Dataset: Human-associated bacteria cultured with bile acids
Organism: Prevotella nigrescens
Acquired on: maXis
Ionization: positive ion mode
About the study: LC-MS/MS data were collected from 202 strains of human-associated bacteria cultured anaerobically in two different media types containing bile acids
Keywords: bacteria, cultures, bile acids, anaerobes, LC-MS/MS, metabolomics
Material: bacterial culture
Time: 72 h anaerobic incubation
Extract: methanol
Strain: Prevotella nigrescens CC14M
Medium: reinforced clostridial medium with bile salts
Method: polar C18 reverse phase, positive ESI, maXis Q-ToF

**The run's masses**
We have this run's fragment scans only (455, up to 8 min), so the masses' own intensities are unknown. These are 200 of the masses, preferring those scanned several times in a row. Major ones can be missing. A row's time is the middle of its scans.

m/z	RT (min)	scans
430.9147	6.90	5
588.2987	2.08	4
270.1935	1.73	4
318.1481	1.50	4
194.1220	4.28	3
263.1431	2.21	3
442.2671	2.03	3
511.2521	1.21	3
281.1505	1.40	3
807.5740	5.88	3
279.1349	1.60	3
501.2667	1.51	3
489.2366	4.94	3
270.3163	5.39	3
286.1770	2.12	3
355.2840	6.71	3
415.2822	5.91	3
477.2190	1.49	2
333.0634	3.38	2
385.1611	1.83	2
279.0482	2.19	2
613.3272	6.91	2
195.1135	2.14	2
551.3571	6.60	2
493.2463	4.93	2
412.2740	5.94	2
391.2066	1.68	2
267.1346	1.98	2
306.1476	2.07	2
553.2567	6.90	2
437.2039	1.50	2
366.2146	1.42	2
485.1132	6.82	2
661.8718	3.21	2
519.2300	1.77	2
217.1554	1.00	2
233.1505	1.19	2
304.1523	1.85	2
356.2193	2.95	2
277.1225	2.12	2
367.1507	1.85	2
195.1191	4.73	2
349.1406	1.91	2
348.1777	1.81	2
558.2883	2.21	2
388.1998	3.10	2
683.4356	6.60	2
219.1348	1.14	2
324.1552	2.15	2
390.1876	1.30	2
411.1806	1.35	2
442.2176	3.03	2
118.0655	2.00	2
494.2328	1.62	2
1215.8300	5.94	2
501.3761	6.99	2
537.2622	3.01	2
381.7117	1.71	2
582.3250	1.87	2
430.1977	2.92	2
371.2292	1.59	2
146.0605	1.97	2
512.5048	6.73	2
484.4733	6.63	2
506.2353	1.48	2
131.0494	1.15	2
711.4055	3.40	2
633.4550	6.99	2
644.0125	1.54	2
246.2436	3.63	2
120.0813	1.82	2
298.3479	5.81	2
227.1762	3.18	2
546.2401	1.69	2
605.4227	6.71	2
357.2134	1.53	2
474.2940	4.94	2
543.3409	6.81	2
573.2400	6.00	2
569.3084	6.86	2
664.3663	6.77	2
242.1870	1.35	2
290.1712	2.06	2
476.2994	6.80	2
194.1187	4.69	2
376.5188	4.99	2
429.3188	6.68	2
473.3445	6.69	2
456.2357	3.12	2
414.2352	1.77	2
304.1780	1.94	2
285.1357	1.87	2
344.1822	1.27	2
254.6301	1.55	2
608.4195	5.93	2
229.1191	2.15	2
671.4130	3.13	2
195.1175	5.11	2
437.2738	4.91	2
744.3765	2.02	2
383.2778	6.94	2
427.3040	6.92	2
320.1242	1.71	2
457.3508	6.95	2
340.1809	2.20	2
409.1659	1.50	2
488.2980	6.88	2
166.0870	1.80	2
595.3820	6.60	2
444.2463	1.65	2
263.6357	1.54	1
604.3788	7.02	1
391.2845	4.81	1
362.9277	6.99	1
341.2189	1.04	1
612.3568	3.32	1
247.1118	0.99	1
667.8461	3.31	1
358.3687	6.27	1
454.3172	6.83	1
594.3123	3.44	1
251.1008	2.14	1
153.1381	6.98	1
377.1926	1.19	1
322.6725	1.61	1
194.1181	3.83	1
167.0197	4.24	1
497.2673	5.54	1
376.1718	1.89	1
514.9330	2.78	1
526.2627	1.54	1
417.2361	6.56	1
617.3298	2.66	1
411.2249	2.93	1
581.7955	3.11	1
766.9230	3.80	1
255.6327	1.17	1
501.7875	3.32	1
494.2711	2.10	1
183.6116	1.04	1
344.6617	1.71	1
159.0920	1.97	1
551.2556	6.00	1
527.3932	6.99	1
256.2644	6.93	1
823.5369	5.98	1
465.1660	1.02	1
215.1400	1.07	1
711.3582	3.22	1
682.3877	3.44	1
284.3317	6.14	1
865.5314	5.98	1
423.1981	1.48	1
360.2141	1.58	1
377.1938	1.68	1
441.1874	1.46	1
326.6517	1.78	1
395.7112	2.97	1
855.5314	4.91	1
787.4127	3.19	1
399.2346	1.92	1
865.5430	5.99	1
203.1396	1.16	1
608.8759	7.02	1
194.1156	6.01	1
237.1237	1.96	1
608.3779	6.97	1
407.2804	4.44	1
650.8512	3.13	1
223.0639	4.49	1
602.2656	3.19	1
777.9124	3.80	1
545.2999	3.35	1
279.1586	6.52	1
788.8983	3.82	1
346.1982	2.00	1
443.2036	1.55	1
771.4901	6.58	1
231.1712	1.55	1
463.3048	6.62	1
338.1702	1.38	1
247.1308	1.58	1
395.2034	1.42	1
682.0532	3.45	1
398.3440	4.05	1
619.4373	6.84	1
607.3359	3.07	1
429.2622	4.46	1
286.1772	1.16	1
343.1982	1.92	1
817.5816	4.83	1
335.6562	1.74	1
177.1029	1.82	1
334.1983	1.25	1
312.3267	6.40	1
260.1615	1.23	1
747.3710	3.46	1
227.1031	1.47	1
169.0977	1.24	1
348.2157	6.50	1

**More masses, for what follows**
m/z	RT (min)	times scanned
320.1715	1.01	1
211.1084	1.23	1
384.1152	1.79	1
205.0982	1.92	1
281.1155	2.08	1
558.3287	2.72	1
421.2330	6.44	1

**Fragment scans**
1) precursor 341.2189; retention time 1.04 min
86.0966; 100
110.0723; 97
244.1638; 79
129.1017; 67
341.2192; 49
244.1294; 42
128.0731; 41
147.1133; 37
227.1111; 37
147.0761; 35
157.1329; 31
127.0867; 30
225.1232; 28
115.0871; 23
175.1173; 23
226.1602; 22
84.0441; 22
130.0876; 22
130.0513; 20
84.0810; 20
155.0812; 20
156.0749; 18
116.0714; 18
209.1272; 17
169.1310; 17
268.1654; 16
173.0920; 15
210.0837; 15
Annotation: [M+H]+ of C16H28N4O4; a weak lead is prolylprolyllysine, NCCCCC(NC(=O)C1CCCN1C(=O)C1CCCN1)C(=O)O or something close to it. This scan alone may not settle the call.
Peak formulas, by exact mass: m/z 341.2192 precursor; m/z 268.1654 C13H22N3O3+ (loss of C3H7NO); m/z 244.1294 C10H18N3O4+ (loss of C6H11N); m/z 225.1232 C11H17N2O3+; m/z 209.1272 C11H17N2O2+; m/z 173.0920 C7H13N2O3+; m/z 157.1329 C8H17N2O+; m/z 155.0812 C7H11N2O2+; m/z 147.1133 C6H15N2O2+; m/z 147.0761 C5H11N2O3+; m/z 129.1017 C6H13N2O+; m/z 127.0867 C6H11N2O+; m/z 116.0714 C5H10NO2+; m/z 115.0871 C5H11N2O+; m/z 86.0966 C5H12N+; m/z 84.0810 C5H10N+; m/z 84.0441 C4H6NO+
Possible structures for C16H28N4O4 [M+H]+ (probability): prolylprolyllysine, NCCCCC(NC(=O)C1CCCN1C(=O)C1CCCN1)C(=O)O 32%; not listed 68%

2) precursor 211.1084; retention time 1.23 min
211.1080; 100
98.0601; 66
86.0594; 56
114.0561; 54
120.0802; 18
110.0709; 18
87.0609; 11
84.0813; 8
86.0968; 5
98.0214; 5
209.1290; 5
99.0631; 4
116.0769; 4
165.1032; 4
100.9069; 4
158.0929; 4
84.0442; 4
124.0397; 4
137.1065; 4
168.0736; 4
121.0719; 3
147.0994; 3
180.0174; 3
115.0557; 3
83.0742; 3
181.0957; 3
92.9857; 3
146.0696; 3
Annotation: [M+H]+ of C10H14N2O3; a weak lead is Cyclic-Pro-hyp, O=C1C2CC(O)CN2C(=O)C2CCCN12 or something close to it.
Peak formulas, by exact mass: m/z 211.1080 precursor; m/z 137.1065 C8H13N2+ (loss of C2H2O3); m/z 124.0397 C6H6NO2+ (loss of C4H9NO); m/z 120.0802 C8H10N+ (loss of C2H5NO3); m/z 98.0601 C5H8NO+; m/z 86.0968 C5H12N+; m/z 86.0594 C4H8NO+; m/z 84.0813 C5H10N+; m/z 84.0442 C4H6NO+

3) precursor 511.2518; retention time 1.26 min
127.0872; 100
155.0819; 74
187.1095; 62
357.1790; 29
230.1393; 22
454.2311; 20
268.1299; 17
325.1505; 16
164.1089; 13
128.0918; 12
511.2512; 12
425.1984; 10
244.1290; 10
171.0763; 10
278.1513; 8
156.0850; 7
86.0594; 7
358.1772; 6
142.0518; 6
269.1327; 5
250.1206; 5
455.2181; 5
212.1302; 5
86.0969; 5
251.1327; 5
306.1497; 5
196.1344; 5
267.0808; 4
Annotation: [M+H]+ of C22H34N6O8; a weak lead is CC(NC(=O)C1CCCN1C(=O)CNC(=O)C1CC(O)CN1C(=O)C1CCCN1C(=O)CN)C(=O)O or something close to it. Class: Polypeptides.
Peak formulas, by exact mass: m/z 511.2512 precursor; m/z 454.2311 C20H32N5O7+ (loss of C2H3NO); m/z 358.1772 C19H24N3O4+; m/z 325.1505 C14H21N4O5+; m/z 268.1299 C12H18N3O4+; m/z 244.1290 C10H18N3O4+; m/z 187.1095 C11H13N3+•; m/z 171.0763 C7H11N2O3+; m/z 155.0819 C7H11N2O2+; m/z 127.0872 C6H11N2O+; m/z 86.0969 C5H12N+; m/z 86.0594 C4H8NO+

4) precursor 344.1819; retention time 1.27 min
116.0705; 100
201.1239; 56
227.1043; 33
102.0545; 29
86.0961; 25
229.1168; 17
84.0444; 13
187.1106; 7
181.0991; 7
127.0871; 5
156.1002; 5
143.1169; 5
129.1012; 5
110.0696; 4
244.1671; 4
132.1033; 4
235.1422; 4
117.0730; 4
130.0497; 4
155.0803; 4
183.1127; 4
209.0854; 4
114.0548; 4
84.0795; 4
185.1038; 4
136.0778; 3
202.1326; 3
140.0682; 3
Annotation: [M+H]+ of C15H25N3O6; a weak lead is Val-Glu-Pro, CC(C)C(N)C(=O)NC(CCC(=O)O)C(=O)N1CCCC1C(=O)O or something close to it.
Peak formulas, by exact mass: m/z 227.1043 C13H13N3O+•; m/z 201.1239 C9H17N2O3+; m/z 143.1169 C7H15N2O+; m/z 127.0871 C6H11N2O+; m/z 116.0705 C5H10NO2+; m/z 102.0545 C4H8NO2+; m/z 86.0961 C5H12N+; m/z 84.0444 C4H6NO+

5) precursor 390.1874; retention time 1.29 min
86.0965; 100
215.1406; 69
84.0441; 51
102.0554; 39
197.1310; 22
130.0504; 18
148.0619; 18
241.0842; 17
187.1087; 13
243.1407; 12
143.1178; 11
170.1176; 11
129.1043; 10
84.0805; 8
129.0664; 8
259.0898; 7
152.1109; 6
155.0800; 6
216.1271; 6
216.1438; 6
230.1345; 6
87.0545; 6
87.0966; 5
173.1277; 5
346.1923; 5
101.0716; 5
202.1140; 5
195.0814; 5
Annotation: [M+H]+ of C16H27N3O8; a weak lead is Glu-Leu-Glu, CC(C)CC(NC(=O)C(N)CCC(=O)O)C(=O)NC(CCC(=O)O)C(=O)O or something close to it.
Peak formulas, by exact mass: m/z 241.0842 C13H11N3O2+•; m/z 215.1406 C13H17N3+•; m/z 195.0814 C14H11O+; m/z 187.1087 C8H15N2O3+; m/z 173.1277 C8H17N2O2+; m/z 170.1176 C9H16NO2+; m/z 143.1178 C7H15N2O+; m/z 130.0504 C5H8NO3+; m/z 129.0664 C5H9N2O2+; m/z 102.0554 C4H8NO2+; m/z 101.0716 C4H9N2O+; m/z 87.0545 C3H7N2O+; m/z 86.0965 C5H12N+; m/z 84.0805 C5H10N+; m/z 84.0441 C4H6NO+

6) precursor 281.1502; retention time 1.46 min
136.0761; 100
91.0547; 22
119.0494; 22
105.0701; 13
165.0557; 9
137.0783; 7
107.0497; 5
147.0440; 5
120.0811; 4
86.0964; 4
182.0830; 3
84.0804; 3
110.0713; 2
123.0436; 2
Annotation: [M+H]+ of C14H20N2O4. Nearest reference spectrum Tyrosyl-Valine, CC(C)C(NC(=O)C(N)Cc1ccc(O)cc1)C(=O)O; the fit is partial, so an isomer is as likely.
Peak formulas, by exact mass: m/z 136.0761 C8H10NO+; m/z 120.0811 C8H10N+; m/z 119.0494 C8H7O+; m/z 91.0547 C7H7+; m/z 86.0964 C5H12N+; m/z 84.0804 C5H10N+

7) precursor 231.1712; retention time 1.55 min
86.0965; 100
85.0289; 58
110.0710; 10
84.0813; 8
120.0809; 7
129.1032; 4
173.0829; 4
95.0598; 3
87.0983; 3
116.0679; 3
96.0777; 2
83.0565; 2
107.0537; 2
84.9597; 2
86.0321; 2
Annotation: [M+H]+ of C11H22N2O3; a weak lead is ValylIsoleucine, CCC(C)C(NC(=O)C(N)C(C)C)C(=O)O or something close to it.
Peak formulas, by exact mass: m/z 120.0809 C8H10N+; m/z 86.0965 C5H12N+; m/z 85.0289 C4H5O2+; m/z 84.0813 C5H10N+

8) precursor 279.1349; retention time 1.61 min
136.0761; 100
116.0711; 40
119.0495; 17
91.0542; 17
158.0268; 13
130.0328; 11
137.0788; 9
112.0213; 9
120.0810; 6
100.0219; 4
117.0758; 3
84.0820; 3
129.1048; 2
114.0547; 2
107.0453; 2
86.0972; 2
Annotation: Tentative: tyrosyl-proline (C14H18N2O4, [M+H]+), NC(Cc1ccc(O)cc1)C(=O)N1CCCC1C(=O)O, or a close isomer.
Peak formulas, by exact mass: m/z 136.0761 C8H10NO+; m/z 120.0810 C8H10N+; m/z 119.0495 C8H7O+; m/z 116.0711 C5H10NO2+; m/z 114.0547 C5H8NO2+; m/z 91.0542 C7H7+; m/z 86.0972 C5H12N+

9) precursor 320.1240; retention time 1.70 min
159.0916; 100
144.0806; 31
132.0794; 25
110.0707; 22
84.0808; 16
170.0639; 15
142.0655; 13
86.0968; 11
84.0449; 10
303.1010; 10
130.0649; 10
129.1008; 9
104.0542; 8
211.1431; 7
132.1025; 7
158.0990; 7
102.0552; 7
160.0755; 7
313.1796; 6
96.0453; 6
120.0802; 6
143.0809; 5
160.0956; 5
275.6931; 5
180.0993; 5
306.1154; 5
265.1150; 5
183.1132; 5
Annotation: [M+H]+ of C15H17N3O5; probably Tryptophyl-Aspartate, NC(Cc1c[nH]c2ccccc12)C(=O)NC(CC(=O)O)C(=O)O or a near isomer.
Peak formulas, by exact mass: m/z 183.1132 C9H15N2O2+; m/z 160.0755 C10H10NO+; m/z 159.0916 C10H11N2+; m/z 144.0806 C10H10N+; m/z 143.0809 C6H11N2O2+; m/z 142.0655 C10H8N+; m/z 130.0649 C9H8N+; m/z 120.0802 C8H10N+; m/z 110.0707 C5H8N3+; m/z 102.0552 C4H8NO2+; m/z 96.0453 C5H6NO+; m/z 86.0968 C5H12N+; m/z 84.0808 C5H10N+; m/z 84.0449 C4H6NO+

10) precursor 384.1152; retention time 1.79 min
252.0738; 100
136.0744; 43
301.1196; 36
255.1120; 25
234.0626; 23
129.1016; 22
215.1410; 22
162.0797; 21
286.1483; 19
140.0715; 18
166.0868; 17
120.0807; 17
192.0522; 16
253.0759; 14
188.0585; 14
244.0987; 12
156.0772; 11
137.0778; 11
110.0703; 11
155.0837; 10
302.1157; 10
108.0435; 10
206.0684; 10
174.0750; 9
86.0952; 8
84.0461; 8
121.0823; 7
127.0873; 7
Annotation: [M+H]+ of C14H17N5O8, probably S-N6-succinyladenosine, O=C(O)CC(Nc1ncnc2c1ncn2C1OC(CO)C(O)C1O)C(=O)O.
Peak formulas, by exact mass: m/z 255.1120 C13H13N5O+•; m/z 234.0626 C9H8N5O3+; m/z 192.0522 C7H6N5O2+; m/z 188.0585 C10H8N2O2+•; m/z 166.0868 C9H12NO2+; m/z 156.0772 C6H10N3O2+; m/z 140.0715 C7H10NO2+; m/z 136.0744 C6H8N4+•; m/z 129.1016 C6H13N2O+; m/z 127.0873 C6H11N2O+; m/z 120.0807 C8H10N+; m/z 110.0703 C5H8N3+; m/z 108.0435 C6H6NO+
Possible structures for C14H17N5O8 [M+H]+ (probability): S-N6-succinyladenosine, O=C(O)CC(Nc1ncnc2c1ncn2C1OC(CO)C(O)C1O)C(=O)O 76%; not listed 24%

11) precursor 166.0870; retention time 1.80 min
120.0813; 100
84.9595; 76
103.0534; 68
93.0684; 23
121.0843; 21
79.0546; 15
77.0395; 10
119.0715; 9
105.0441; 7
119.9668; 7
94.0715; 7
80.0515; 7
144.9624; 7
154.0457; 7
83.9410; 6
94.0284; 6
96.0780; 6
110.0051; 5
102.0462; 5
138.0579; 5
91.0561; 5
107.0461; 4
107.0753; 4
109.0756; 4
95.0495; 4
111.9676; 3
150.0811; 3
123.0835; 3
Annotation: [M+H]+ of C9H11NO2, probably Phenylalanine, NC(Cc1ccccc1)C(=O)O. This scan alone may not settle the call.
Peak formulas, by exact mass: m/z 120.0813 C8H10N+ phenylalanine immonium; m/z 103.0534 C8H7+ (loss of CH5NO2); m/z 95.0495 C6H7O+ (loss of C3H5NO); m/z 94.0284 C5H4NO+ (loss of C4H8O); m/z 79.0546 C6H7+ from *c1ccccc1; m/z 77.0395 C6H5+ phenyl
Possible structures for C9H11NO2 [M+H]+ (probability): Phenylalanine, NC(Cc1ccccc1)C(=O)O 84%; not listed 16%

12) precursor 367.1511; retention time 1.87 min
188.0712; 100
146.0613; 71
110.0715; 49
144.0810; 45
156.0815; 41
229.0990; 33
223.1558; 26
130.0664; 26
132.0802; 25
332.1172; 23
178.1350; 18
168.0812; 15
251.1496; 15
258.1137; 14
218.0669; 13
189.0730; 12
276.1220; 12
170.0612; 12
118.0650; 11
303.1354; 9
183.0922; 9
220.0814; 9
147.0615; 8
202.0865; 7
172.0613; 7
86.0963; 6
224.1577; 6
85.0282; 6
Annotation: [M+H]+ of C17H22N2O7; a weak lead is 1-beta-D-Glucopyranosyl-L-tryptophan, NC(Cc1cn(C2OC(CO)C(O)C(O)C2O)c2ccccc12)C(=O)O or something close to it.
Peak formulas, by exact mass: m/z 303.1354 C16H19N2O4+ (loss of CH2O2 + H2O); m/z 276.1220 C15H18NO4+ (loss of C2H5NO3); m/z 258.1137 C15H16NO3+; m/z 223.1558 C13H21NO2+•; m/z 220.0814 C8H14NO6+; m/z 218.0669 C8H12NO6+; m/z 202.0865 C12H12NO2+; m/z 188.0712 C11H10NO2+; m/z 183.0922 C12H11N2+; m/z 178.1350 C12H18O+•; m/z 172.0613 C7H10NO4+; m/z 168.0812 C12H10N+; m/z 156.0815 C11H10N+; m/z 144.0810 C10H10N+; m/z 132.0802 C9H10N+; m/z 118.0650 C8H8N+; m/z 86.0963 C5H12N+; m/z 85.0282 C4H5O2+
Possible structures for C17H22N2O7 [M+H]+ (probability): 1-beta-D-Glucopyranosyl-L-tryptophan, NC(Cc1cn(C2OC(CO)C(O)C(O)C2O)c2ccccc12)C(=O)O 16%; Tryptophan 2-C-mannoside, NC(Cc1c(C2OC(CO)C(O)C(O)C2O)[nH]c2ccccc12)C(=O)O 5%; not listed 79%

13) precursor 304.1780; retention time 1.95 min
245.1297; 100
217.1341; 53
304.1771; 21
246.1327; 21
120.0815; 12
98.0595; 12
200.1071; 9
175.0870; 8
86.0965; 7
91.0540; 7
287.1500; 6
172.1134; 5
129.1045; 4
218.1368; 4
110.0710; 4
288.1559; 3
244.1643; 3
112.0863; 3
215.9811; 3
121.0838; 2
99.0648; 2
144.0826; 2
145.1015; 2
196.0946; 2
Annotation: [M+H]+ of C15H21N5O2; probably N=C(N)NCCCC1NC(=O)C(Cc2ccccc2)NC1=O or a near isomer.
Peak formulas, by exact mass: m/z 304.1771 precursor; m/z 287.1500 C15H19N4O2+ (loss of NH3); m/z 245.1297 C14H17N2O2+ (loss of CH5N3); m/z 217.1341 C13H17N2O+ (loss of C2H5N3O); m/z 200.1071 C13H14NO+; m/z 175.0870 C10H11N2O+; m/z 120.0815 C8H10N+; m/z 110.0710 C5H8N3+; m/z 98.0595 C5H8NO+; m/z 91.0540 C7H7+; m/z 86.0965 C5H12N+

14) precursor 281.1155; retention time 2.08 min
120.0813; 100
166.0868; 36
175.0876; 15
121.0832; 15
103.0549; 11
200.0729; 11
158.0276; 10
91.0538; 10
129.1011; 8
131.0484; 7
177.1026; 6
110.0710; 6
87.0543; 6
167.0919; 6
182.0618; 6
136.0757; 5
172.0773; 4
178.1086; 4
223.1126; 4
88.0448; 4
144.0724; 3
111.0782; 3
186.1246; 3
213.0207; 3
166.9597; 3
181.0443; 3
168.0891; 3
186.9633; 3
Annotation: [M+H]+ of C13H16N2O5: Asp-Phe, NC(CC(=O)O)C(=O)NC(Cc1ccccc1)C(=O)O, or an isomer much like it.
Peak formulas, by exact mass: m/z 177.1026 C10H13N2O+; m/z 175.0876 C10H11N2O+; m/z 166.0868 C9H12NO2+; m/z 136.0757 C8H10NO+; m/z 131.0484 C9H7O+; m/z 120.0813 C8H10N+; m/z 103.0549 C8H7+; m/z 91.0538 C7H7+

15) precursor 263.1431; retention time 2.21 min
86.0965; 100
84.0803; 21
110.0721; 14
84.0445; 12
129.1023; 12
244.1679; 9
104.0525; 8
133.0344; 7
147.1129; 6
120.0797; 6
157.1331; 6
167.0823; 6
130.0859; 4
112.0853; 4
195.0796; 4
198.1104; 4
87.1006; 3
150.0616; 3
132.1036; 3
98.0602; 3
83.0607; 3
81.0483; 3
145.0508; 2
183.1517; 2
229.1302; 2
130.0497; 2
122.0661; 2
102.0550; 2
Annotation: C11H22N2O3S, [M+H]+: H-Ile-Met-OH or an isomer (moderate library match). C(CSC)C(NC(=O)C(N)C(C)CC)C(=O)O.
Peak formulas, by exact mass: m/z 147.1129 C6H15N2O2+; m/z 130.0859 C6H12NO2+; m/z 130.0497 C5H8NO3+; m/z 129.1023 C6H13N2O+; m/z 104.0525 C4H10NS+; m/z 86.0965 C5H12N+; m/z 84.0803 C5H10N+; m/z 84.0445 C4H6NO+

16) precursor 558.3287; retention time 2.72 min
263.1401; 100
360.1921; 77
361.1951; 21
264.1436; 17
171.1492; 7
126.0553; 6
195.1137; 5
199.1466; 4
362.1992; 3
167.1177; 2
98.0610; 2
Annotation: [M+H]+ of C29H43N5O6; probably CC(C)C(N)C(=O)NC(C(=O)N1CCCC1C(=O)N1CCCC1C(=O)NC(Cc1ccccc1)C(=O)O)C(C)C or a near isomer.
Peak formulas, by exact mass: m/z 360.1921 C19H26N3O4+; m/z 263.1401 C14H19N2O3+; m/z 195.1137 C10H15N2O2+; m/z 171.1492 C9H19N2O+; m/z 126.0553 C6H8NO2+

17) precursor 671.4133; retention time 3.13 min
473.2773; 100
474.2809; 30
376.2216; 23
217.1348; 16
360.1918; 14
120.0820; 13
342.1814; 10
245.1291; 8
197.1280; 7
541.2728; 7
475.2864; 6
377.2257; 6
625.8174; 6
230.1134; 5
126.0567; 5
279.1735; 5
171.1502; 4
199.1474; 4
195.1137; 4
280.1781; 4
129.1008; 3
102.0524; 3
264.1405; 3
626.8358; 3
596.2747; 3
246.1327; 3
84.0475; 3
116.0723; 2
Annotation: [M+H]+ of C35H54N6O7; a weak lead is CC(C)CC(NC(=O)C(Cc1ccccc1)NC(=O)C1CCCN1C(=O)C1CCCN1C(=O)C(NC(=O)C(N)C(C)C)C(C)C)C(=O)O or something close to it.
Peak formulas, by exact mass: m/z 473.2773 C25H37N4O5+; m/z 360.1918 C19H26N3O4+; m/z 342.1814 C19H24N3O3+; m/z 279.1735 C20H23O+; m/z 245.1291 C14H17N2O2+; m/z 230.1134 C9H16N3O4+; m/z 217.1348 C13H17N2O+; m/z 199.1474 C15H19+; m/z 197.1280 C10H17N2O2+

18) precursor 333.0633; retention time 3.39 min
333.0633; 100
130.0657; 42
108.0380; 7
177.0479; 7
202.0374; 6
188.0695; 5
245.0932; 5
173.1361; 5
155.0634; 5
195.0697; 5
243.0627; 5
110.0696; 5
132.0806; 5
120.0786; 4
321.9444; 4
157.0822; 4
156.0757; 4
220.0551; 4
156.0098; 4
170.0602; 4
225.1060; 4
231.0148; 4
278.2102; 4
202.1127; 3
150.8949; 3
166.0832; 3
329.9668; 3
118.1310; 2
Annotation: [M+Na]+ of C12H14N4O4S; probably Sulfadimethoxine, COc1cc(NS(=O)(=O)c2ccc(N)cc2)nc(OC)n1 or a near isomer. This ion alone may not settle the call.
Peak formulas, by exact mass: m/z 333.0633 precursor; m/z 231.0148 C4H8N4NaO4S+; m/z 220.0551 C10H10N3OS+; m/z 195.0697 C8H11N4S+; m/z 177.0479 C9H9N2S+; m/z 155.0634 C7H11N2S+; m/z 132.0806 C9H10N+; m/z 130.0657 C9H8N+; m/z 120.0786 C6H11NNa+; m/z 110.0696 C3H9N3Na+

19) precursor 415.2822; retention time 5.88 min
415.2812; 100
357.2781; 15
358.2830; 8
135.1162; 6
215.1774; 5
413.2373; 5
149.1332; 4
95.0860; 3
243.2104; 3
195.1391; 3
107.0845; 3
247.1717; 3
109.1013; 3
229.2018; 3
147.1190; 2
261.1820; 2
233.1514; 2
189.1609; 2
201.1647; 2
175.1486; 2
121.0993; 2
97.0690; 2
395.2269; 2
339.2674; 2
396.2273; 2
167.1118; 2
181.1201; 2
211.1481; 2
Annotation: C24H40O4, [M+Na]+: Deoxycholic acid or an isomer (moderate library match). CC(CCC(=O)O)C1CCC2C3CCC4CC(O)CCC4(C)C3CC(O)C12C Alternative with the same formula: Isodeoxycholic acid (CC(CCC(=O)O)C1CCC2C3C(O)CC4CCCCC4(C)C3CC(O)C12C).
Peak formulas, by exact mass: m/z 415.2812 precursor; m/z 261.1820 C15H26NaO2+; m/z 243.2104 C18H27+; m/z 211.1481 C16H19+; m/z 201.1647 C15H21+; m/z 195.1391 C12H19O2+; m/z 181.1201 C9H18NaO2+; m/z 175.1486 C13H19+; m/z 149.1332 C11H17+; m/z 135.1162 C10H15+; m/z 109.1013 C8H13+; m/z 95.0860 C7H11+

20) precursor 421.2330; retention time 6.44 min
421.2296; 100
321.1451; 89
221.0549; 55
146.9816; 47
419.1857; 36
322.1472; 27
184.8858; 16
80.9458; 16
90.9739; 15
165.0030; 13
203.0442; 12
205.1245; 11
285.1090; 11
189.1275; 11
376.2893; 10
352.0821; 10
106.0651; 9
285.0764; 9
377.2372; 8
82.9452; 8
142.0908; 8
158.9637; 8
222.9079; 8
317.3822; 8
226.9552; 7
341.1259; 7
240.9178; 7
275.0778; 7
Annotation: Tentatively Tri(butoxyethyl)phosphate, CCCCOCCOP(=O)(OCCOCCCC)OCCOCCCC (C18H39O7P, [M+Na]+).
Peak formulas, by exact mass: m/z 421.2296 precursor; m/z 321.1451 C12H27NaO6P+; m/z 285.1090 C10H22O7P+; m/z 221.0549 C6H15NaO5P+; m/z 203.0442 C6H13NaO4P+; m/z 189.1275 C13H17O+; m/z 146.9816 C2H5NaO4P+
Possible structures for C18H39O7P [M+Na]+ (probability): Tri(butoxyethyl)phosphate, CCCCOCCOP(=O)(OCCOCCCC)OCCOCCCC 61%; not listed 39%

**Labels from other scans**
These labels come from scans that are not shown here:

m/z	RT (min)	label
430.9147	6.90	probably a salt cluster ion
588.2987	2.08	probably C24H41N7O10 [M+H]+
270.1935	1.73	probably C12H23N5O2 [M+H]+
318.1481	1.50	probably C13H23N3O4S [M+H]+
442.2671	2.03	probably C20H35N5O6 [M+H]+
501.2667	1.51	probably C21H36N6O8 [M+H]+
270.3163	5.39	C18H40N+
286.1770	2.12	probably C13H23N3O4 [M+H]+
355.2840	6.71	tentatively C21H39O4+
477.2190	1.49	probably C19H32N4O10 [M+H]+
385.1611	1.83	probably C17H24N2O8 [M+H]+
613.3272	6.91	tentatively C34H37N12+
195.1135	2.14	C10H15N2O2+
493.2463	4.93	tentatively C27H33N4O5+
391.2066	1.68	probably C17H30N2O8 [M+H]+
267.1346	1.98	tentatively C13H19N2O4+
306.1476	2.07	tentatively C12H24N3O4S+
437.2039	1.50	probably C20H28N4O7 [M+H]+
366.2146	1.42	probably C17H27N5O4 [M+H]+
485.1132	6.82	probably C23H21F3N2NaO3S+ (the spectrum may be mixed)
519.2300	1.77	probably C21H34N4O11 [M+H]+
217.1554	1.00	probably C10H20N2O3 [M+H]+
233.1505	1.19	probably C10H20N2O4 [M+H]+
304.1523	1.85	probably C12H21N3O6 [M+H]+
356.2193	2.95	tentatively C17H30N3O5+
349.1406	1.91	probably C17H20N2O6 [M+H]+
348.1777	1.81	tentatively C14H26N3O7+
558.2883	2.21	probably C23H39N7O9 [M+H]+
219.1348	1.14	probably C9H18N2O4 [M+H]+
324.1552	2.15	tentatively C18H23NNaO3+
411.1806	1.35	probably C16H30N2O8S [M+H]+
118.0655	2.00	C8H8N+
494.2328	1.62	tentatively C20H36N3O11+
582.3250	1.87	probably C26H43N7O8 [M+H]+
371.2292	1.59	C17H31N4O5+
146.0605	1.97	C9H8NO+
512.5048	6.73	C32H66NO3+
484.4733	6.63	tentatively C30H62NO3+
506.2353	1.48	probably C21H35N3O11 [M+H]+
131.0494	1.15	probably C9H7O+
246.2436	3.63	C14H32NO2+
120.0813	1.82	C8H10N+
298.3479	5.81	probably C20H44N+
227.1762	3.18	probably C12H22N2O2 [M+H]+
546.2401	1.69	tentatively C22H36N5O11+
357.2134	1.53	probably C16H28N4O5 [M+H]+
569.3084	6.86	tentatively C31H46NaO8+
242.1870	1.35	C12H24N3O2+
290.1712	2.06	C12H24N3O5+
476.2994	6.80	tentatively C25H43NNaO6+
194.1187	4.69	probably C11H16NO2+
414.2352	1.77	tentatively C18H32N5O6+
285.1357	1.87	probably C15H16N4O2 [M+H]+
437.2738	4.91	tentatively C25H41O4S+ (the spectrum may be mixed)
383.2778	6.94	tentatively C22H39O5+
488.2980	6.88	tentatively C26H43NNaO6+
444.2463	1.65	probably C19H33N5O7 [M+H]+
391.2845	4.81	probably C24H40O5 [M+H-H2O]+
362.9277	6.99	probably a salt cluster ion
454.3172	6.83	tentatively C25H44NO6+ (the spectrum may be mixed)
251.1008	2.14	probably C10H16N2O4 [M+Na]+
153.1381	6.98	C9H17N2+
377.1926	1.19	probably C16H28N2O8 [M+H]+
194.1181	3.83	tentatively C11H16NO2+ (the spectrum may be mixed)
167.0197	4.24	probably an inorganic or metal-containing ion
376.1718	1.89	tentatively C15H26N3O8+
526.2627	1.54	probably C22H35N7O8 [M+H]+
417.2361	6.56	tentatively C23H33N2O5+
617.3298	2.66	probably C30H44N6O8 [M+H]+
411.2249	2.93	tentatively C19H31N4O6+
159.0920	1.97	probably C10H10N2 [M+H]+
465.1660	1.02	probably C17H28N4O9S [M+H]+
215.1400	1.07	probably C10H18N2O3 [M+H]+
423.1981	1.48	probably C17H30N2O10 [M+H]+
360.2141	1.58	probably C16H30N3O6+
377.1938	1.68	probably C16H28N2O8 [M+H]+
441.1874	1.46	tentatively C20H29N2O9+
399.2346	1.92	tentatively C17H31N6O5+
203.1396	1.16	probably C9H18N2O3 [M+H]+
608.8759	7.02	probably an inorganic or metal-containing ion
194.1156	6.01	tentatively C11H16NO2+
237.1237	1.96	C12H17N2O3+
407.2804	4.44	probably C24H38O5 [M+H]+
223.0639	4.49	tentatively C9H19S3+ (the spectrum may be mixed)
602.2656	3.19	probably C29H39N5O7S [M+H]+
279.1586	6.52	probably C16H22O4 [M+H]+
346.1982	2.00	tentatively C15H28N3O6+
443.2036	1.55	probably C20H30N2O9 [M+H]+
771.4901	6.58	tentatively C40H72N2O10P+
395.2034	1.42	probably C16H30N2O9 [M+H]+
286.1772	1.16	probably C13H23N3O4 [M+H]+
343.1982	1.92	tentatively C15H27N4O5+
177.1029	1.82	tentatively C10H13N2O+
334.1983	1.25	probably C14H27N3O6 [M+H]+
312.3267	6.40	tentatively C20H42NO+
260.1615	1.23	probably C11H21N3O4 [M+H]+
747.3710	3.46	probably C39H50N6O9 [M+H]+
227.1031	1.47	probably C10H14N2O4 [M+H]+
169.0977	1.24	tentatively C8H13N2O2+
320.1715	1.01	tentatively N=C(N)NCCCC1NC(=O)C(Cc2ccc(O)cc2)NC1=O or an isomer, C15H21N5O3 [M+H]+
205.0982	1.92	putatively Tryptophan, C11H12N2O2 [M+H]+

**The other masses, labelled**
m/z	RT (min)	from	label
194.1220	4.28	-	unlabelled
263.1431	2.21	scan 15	tentatively H-Ile-Met-OH or an isomer, C11H22N2O3S [M+H]+
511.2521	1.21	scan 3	tentatively CC(NC(=O)C1CCCN1C(=O)CNC(=O)C1CC(O)CN1C(=O)C1CCCN1C(=O)CN)C(=O)O or an isomer, C22H34N6O8 [M+H]+
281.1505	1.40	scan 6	tentatively Tyrosyl-Valine or an isomer, C14H20N2O4 [M+H]+
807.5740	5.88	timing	probably [2M+Na]+ of the molecule that gives 415.2822 (tentatively Deoxycholic acid or an isomer)
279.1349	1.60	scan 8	tentatively tyrosyl-proline or an isomer, C14H18N2O4 [M+H]+
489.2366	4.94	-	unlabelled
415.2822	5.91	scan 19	tentatively Deoxycholic acid or an isomer, C24H40O4 [M+Na]+
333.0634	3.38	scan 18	likely Sulfadimethoxine or an isomer, C12H14N4O4S [M+Na]+, often an added standard
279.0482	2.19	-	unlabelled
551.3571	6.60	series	probably a PEG-type polymer or detergent, one of a series with steps of C2H4O
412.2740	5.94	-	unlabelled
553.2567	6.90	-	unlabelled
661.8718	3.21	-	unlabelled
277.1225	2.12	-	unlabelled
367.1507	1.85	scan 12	tentatively 1-beta-D-Glucopyranosyl-L-tryptophan or an isomer, C17H22N2O7 [M+H]+
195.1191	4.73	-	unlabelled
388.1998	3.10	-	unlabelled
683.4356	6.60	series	probably a PEG-type polymer or detergent, one of a series with steps of C2H4O
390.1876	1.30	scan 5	tentatively Glu-Leu-Glu or an isomer, C16H27N3O8 [M+H]+
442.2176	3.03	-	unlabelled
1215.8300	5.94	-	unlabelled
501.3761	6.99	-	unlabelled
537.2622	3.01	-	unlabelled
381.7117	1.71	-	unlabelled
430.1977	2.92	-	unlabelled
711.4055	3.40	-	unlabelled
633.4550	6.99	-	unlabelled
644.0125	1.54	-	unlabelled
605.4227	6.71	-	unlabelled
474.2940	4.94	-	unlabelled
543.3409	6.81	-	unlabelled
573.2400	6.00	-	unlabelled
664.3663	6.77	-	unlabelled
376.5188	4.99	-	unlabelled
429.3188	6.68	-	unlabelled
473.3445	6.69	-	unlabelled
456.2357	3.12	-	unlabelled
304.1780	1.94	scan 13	likely N=C(N)NCCCC1NC(=O)C(Cc2ccccc2)NC1=O or an isomer, C15H21N5O2 [M+H]+
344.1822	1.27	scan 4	tentatively Val-Glu-Pro or an isomer, C15H25N3O6 [M+H]+
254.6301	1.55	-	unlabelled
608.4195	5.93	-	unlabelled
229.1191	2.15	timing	probably [M+H]+ of the molecule that gives 251.1008 (C10H16N2O4)
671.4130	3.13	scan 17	tentatively CC(C)CC(NC(=O)C(Cc1ccccc1)NC(=O)C1CCCN1C(=O)C1CCCN1C(=O)C(NC(=O)C(N)C(C)C)C(C)C)C(=O)O or an isomer, C35H54N6O7 [M+H]+
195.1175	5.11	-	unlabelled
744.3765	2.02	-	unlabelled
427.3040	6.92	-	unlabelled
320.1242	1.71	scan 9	likely Tryptophyl-Aspartate or an isomer, C15H17N3O5 [M+H]+
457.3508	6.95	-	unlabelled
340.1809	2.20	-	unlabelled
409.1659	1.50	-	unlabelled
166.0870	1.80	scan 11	likely Phenylalanine, C9H11NO2 [M+H]+
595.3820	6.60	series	probably a PEG-type polymer or detergent, one of a series with steps of C2H4O
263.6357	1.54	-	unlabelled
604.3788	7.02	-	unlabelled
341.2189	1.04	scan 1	tentatively prolylprolyllysine or an isomer, C16H28N4O4 [M+H]+
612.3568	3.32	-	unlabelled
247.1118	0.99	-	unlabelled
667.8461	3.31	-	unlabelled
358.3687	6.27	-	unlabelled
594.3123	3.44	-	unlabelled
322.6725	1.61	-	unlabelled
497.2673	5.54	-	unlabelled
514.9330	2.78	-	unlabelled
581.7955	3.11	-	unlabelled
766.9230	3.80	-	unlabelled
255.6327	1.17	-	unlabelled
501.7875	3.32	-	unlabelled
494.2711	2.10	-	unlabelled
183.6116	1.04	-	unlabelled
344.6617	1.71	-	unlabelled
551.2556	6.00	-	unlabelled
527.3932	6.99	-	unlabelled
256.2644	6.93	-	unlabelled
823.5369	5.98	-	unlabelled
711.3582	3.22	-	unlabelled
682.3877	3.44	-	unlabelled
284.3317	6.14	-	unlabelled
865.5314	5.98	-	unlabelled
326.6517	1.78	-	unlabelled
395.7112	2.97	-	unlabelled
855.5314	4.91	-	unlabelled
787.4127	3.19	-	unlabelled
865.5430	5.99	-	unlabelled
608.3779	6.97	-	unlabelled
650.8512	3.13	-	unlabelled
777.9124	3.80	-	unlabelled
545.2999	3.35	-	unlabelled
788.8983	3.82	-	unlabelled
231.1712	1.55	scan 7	tentatively ValylIsoleucine or an isomer, C11H22N2O3 [M+H]+
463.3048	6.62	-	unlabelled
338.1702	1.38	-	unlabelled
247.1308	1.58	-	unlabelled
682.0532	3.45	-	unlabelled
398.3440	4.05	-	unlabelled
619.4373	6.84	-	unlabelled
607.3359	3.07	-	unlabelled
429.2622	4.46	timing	probably [M+Na]+ of the molecule that gives 407.2804 (C24H38O5)
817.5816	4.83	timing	probably [2M+H]+ of the molecule that gives 391.2845 (C24H40O5)
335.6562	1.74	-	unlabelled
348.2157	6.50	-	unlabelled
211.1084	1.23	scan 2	tentatively Cyclic-Pro-hyp or an isomer, C10H14N2O3 [M+H]+
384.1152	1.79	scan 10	likely S-N6-succinyladenosine, C14H17N5O8 [M+H]+
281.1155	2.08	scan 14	Asp-Phe or an isomer, C13H16N2O5 [M+H]+
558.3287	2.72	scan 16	likely CC(C)C(N)C(=O)NC(C(=O)N1CCCC1C(=O)N1CCCC1C(=O)NC(Cc1ccccc1)C(=O)O)C(C)C or an isomer, C29H43N5O6 [M+H]+
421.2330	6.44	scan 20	tentatively Tri(butoxyethyl)phosphate, C18H39O7P [M+Na]+, usually a lab contaminant

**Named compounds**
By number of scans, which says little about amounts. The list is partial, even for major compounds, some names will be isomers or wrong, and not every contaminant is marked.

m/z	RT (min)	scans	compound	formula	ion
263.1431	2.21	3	tentatively H-Ile-Met-OH or an isomer	C11H22N2O3S	[M+H]+
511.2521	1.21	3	tentatively CC(NC(=O)C1CCCN1C(=O)CNC(=O)C1CC(O)CN1C(=O)C1CCCN1C(=O)CN)C(=O)O or an isomer	C22H34N6O8	[M+H]+
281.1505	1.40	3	tentatively Tyrosyl-Valine or an isomer	C14H20N2O4	[M+H]+
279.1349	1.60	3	tentatively tyrosyl-proline or an isomer	C14H18N2O4	[M+H]+
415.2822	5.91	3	tentatively Deoxycholic acid or an isomer	C24H40O4	[M+Na]+
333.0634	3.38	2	likely Sulfadimethoxine or an isomer, often an added standard	C12H14N4O4S	[M+Na]+
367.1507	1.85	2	tentatively 1-beta-D-Glucopyranosyl-L-tryptophan or an isomer	C17H22N2O7	[M+H]+
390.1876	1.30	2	tentatively Glu-Leu-Glu or an isomer	C16H27N3O8	[M+H]+
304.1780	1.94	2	likely N=C(N)NCCCC1NC(=O)C(Cc2ccccc2)NC1=O or an isomer	C15H21N5O2	[M+H]+
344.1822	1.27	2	tentatively Val-Glu-Pro or an isomer	C15H25N3O6	[M+H]+
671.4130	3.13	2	tentatively CC(C)CC(NC(=O)C(Cc1ccccc1)NC(=O)C1CCCN1C(=O)C1CCCN1C(=O)C(NC(=O)C(N)C(C)C)C(C)C)C(=O)O or an isomer	C35H54N6O7	[M+H]+
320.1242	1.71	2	likely Tryptophyl-Aspartate or an isomer	C15H17N3O5	[M+H]+
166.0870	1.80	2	likely Phenylalanine	C9H11NO2	[M+H]+
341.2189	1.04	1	tentatively prolylprolyllysine or an isomer	C16H28N4O4	[M+H]+
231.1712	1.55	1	tentatively ValylIsoleucine or an isomer	C11H22N2O3	[M+H]+
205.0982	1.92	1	putatively Tryptophan	C11H12N2O2	[M+H]+
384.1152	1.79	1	likely S-N6-succinyladenosine	C14H17N5O8	[M+H]+
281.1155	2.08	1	Asp-Phe or an isomer	C13H16N2O5	[M+H]+
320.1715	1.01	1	tentatively N=C(N)NCCCC1NC(=O)C(Cc2ccc(O)cc2)NC1=O or an isomer	C15H21N5O3	[M+H]+
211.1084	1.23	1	tentatively Cyclic-Pro-hyp or an isomer	C10H14N2O3	[M+H]+
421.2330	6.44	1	tentatively Tri(butoxyethyl)phosphate, usually a lab contaminant	C18H39O7P	[M+Na]+
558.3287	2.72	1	likely CC(C)C(N)C(=O)NC(C(=O)N1CCCC1C(=O)N1CCCC1C(=O)NC(Cc1ccccc1)C(=O)O)C(C)C or an isomer	C29H43N5O6	[M+H]+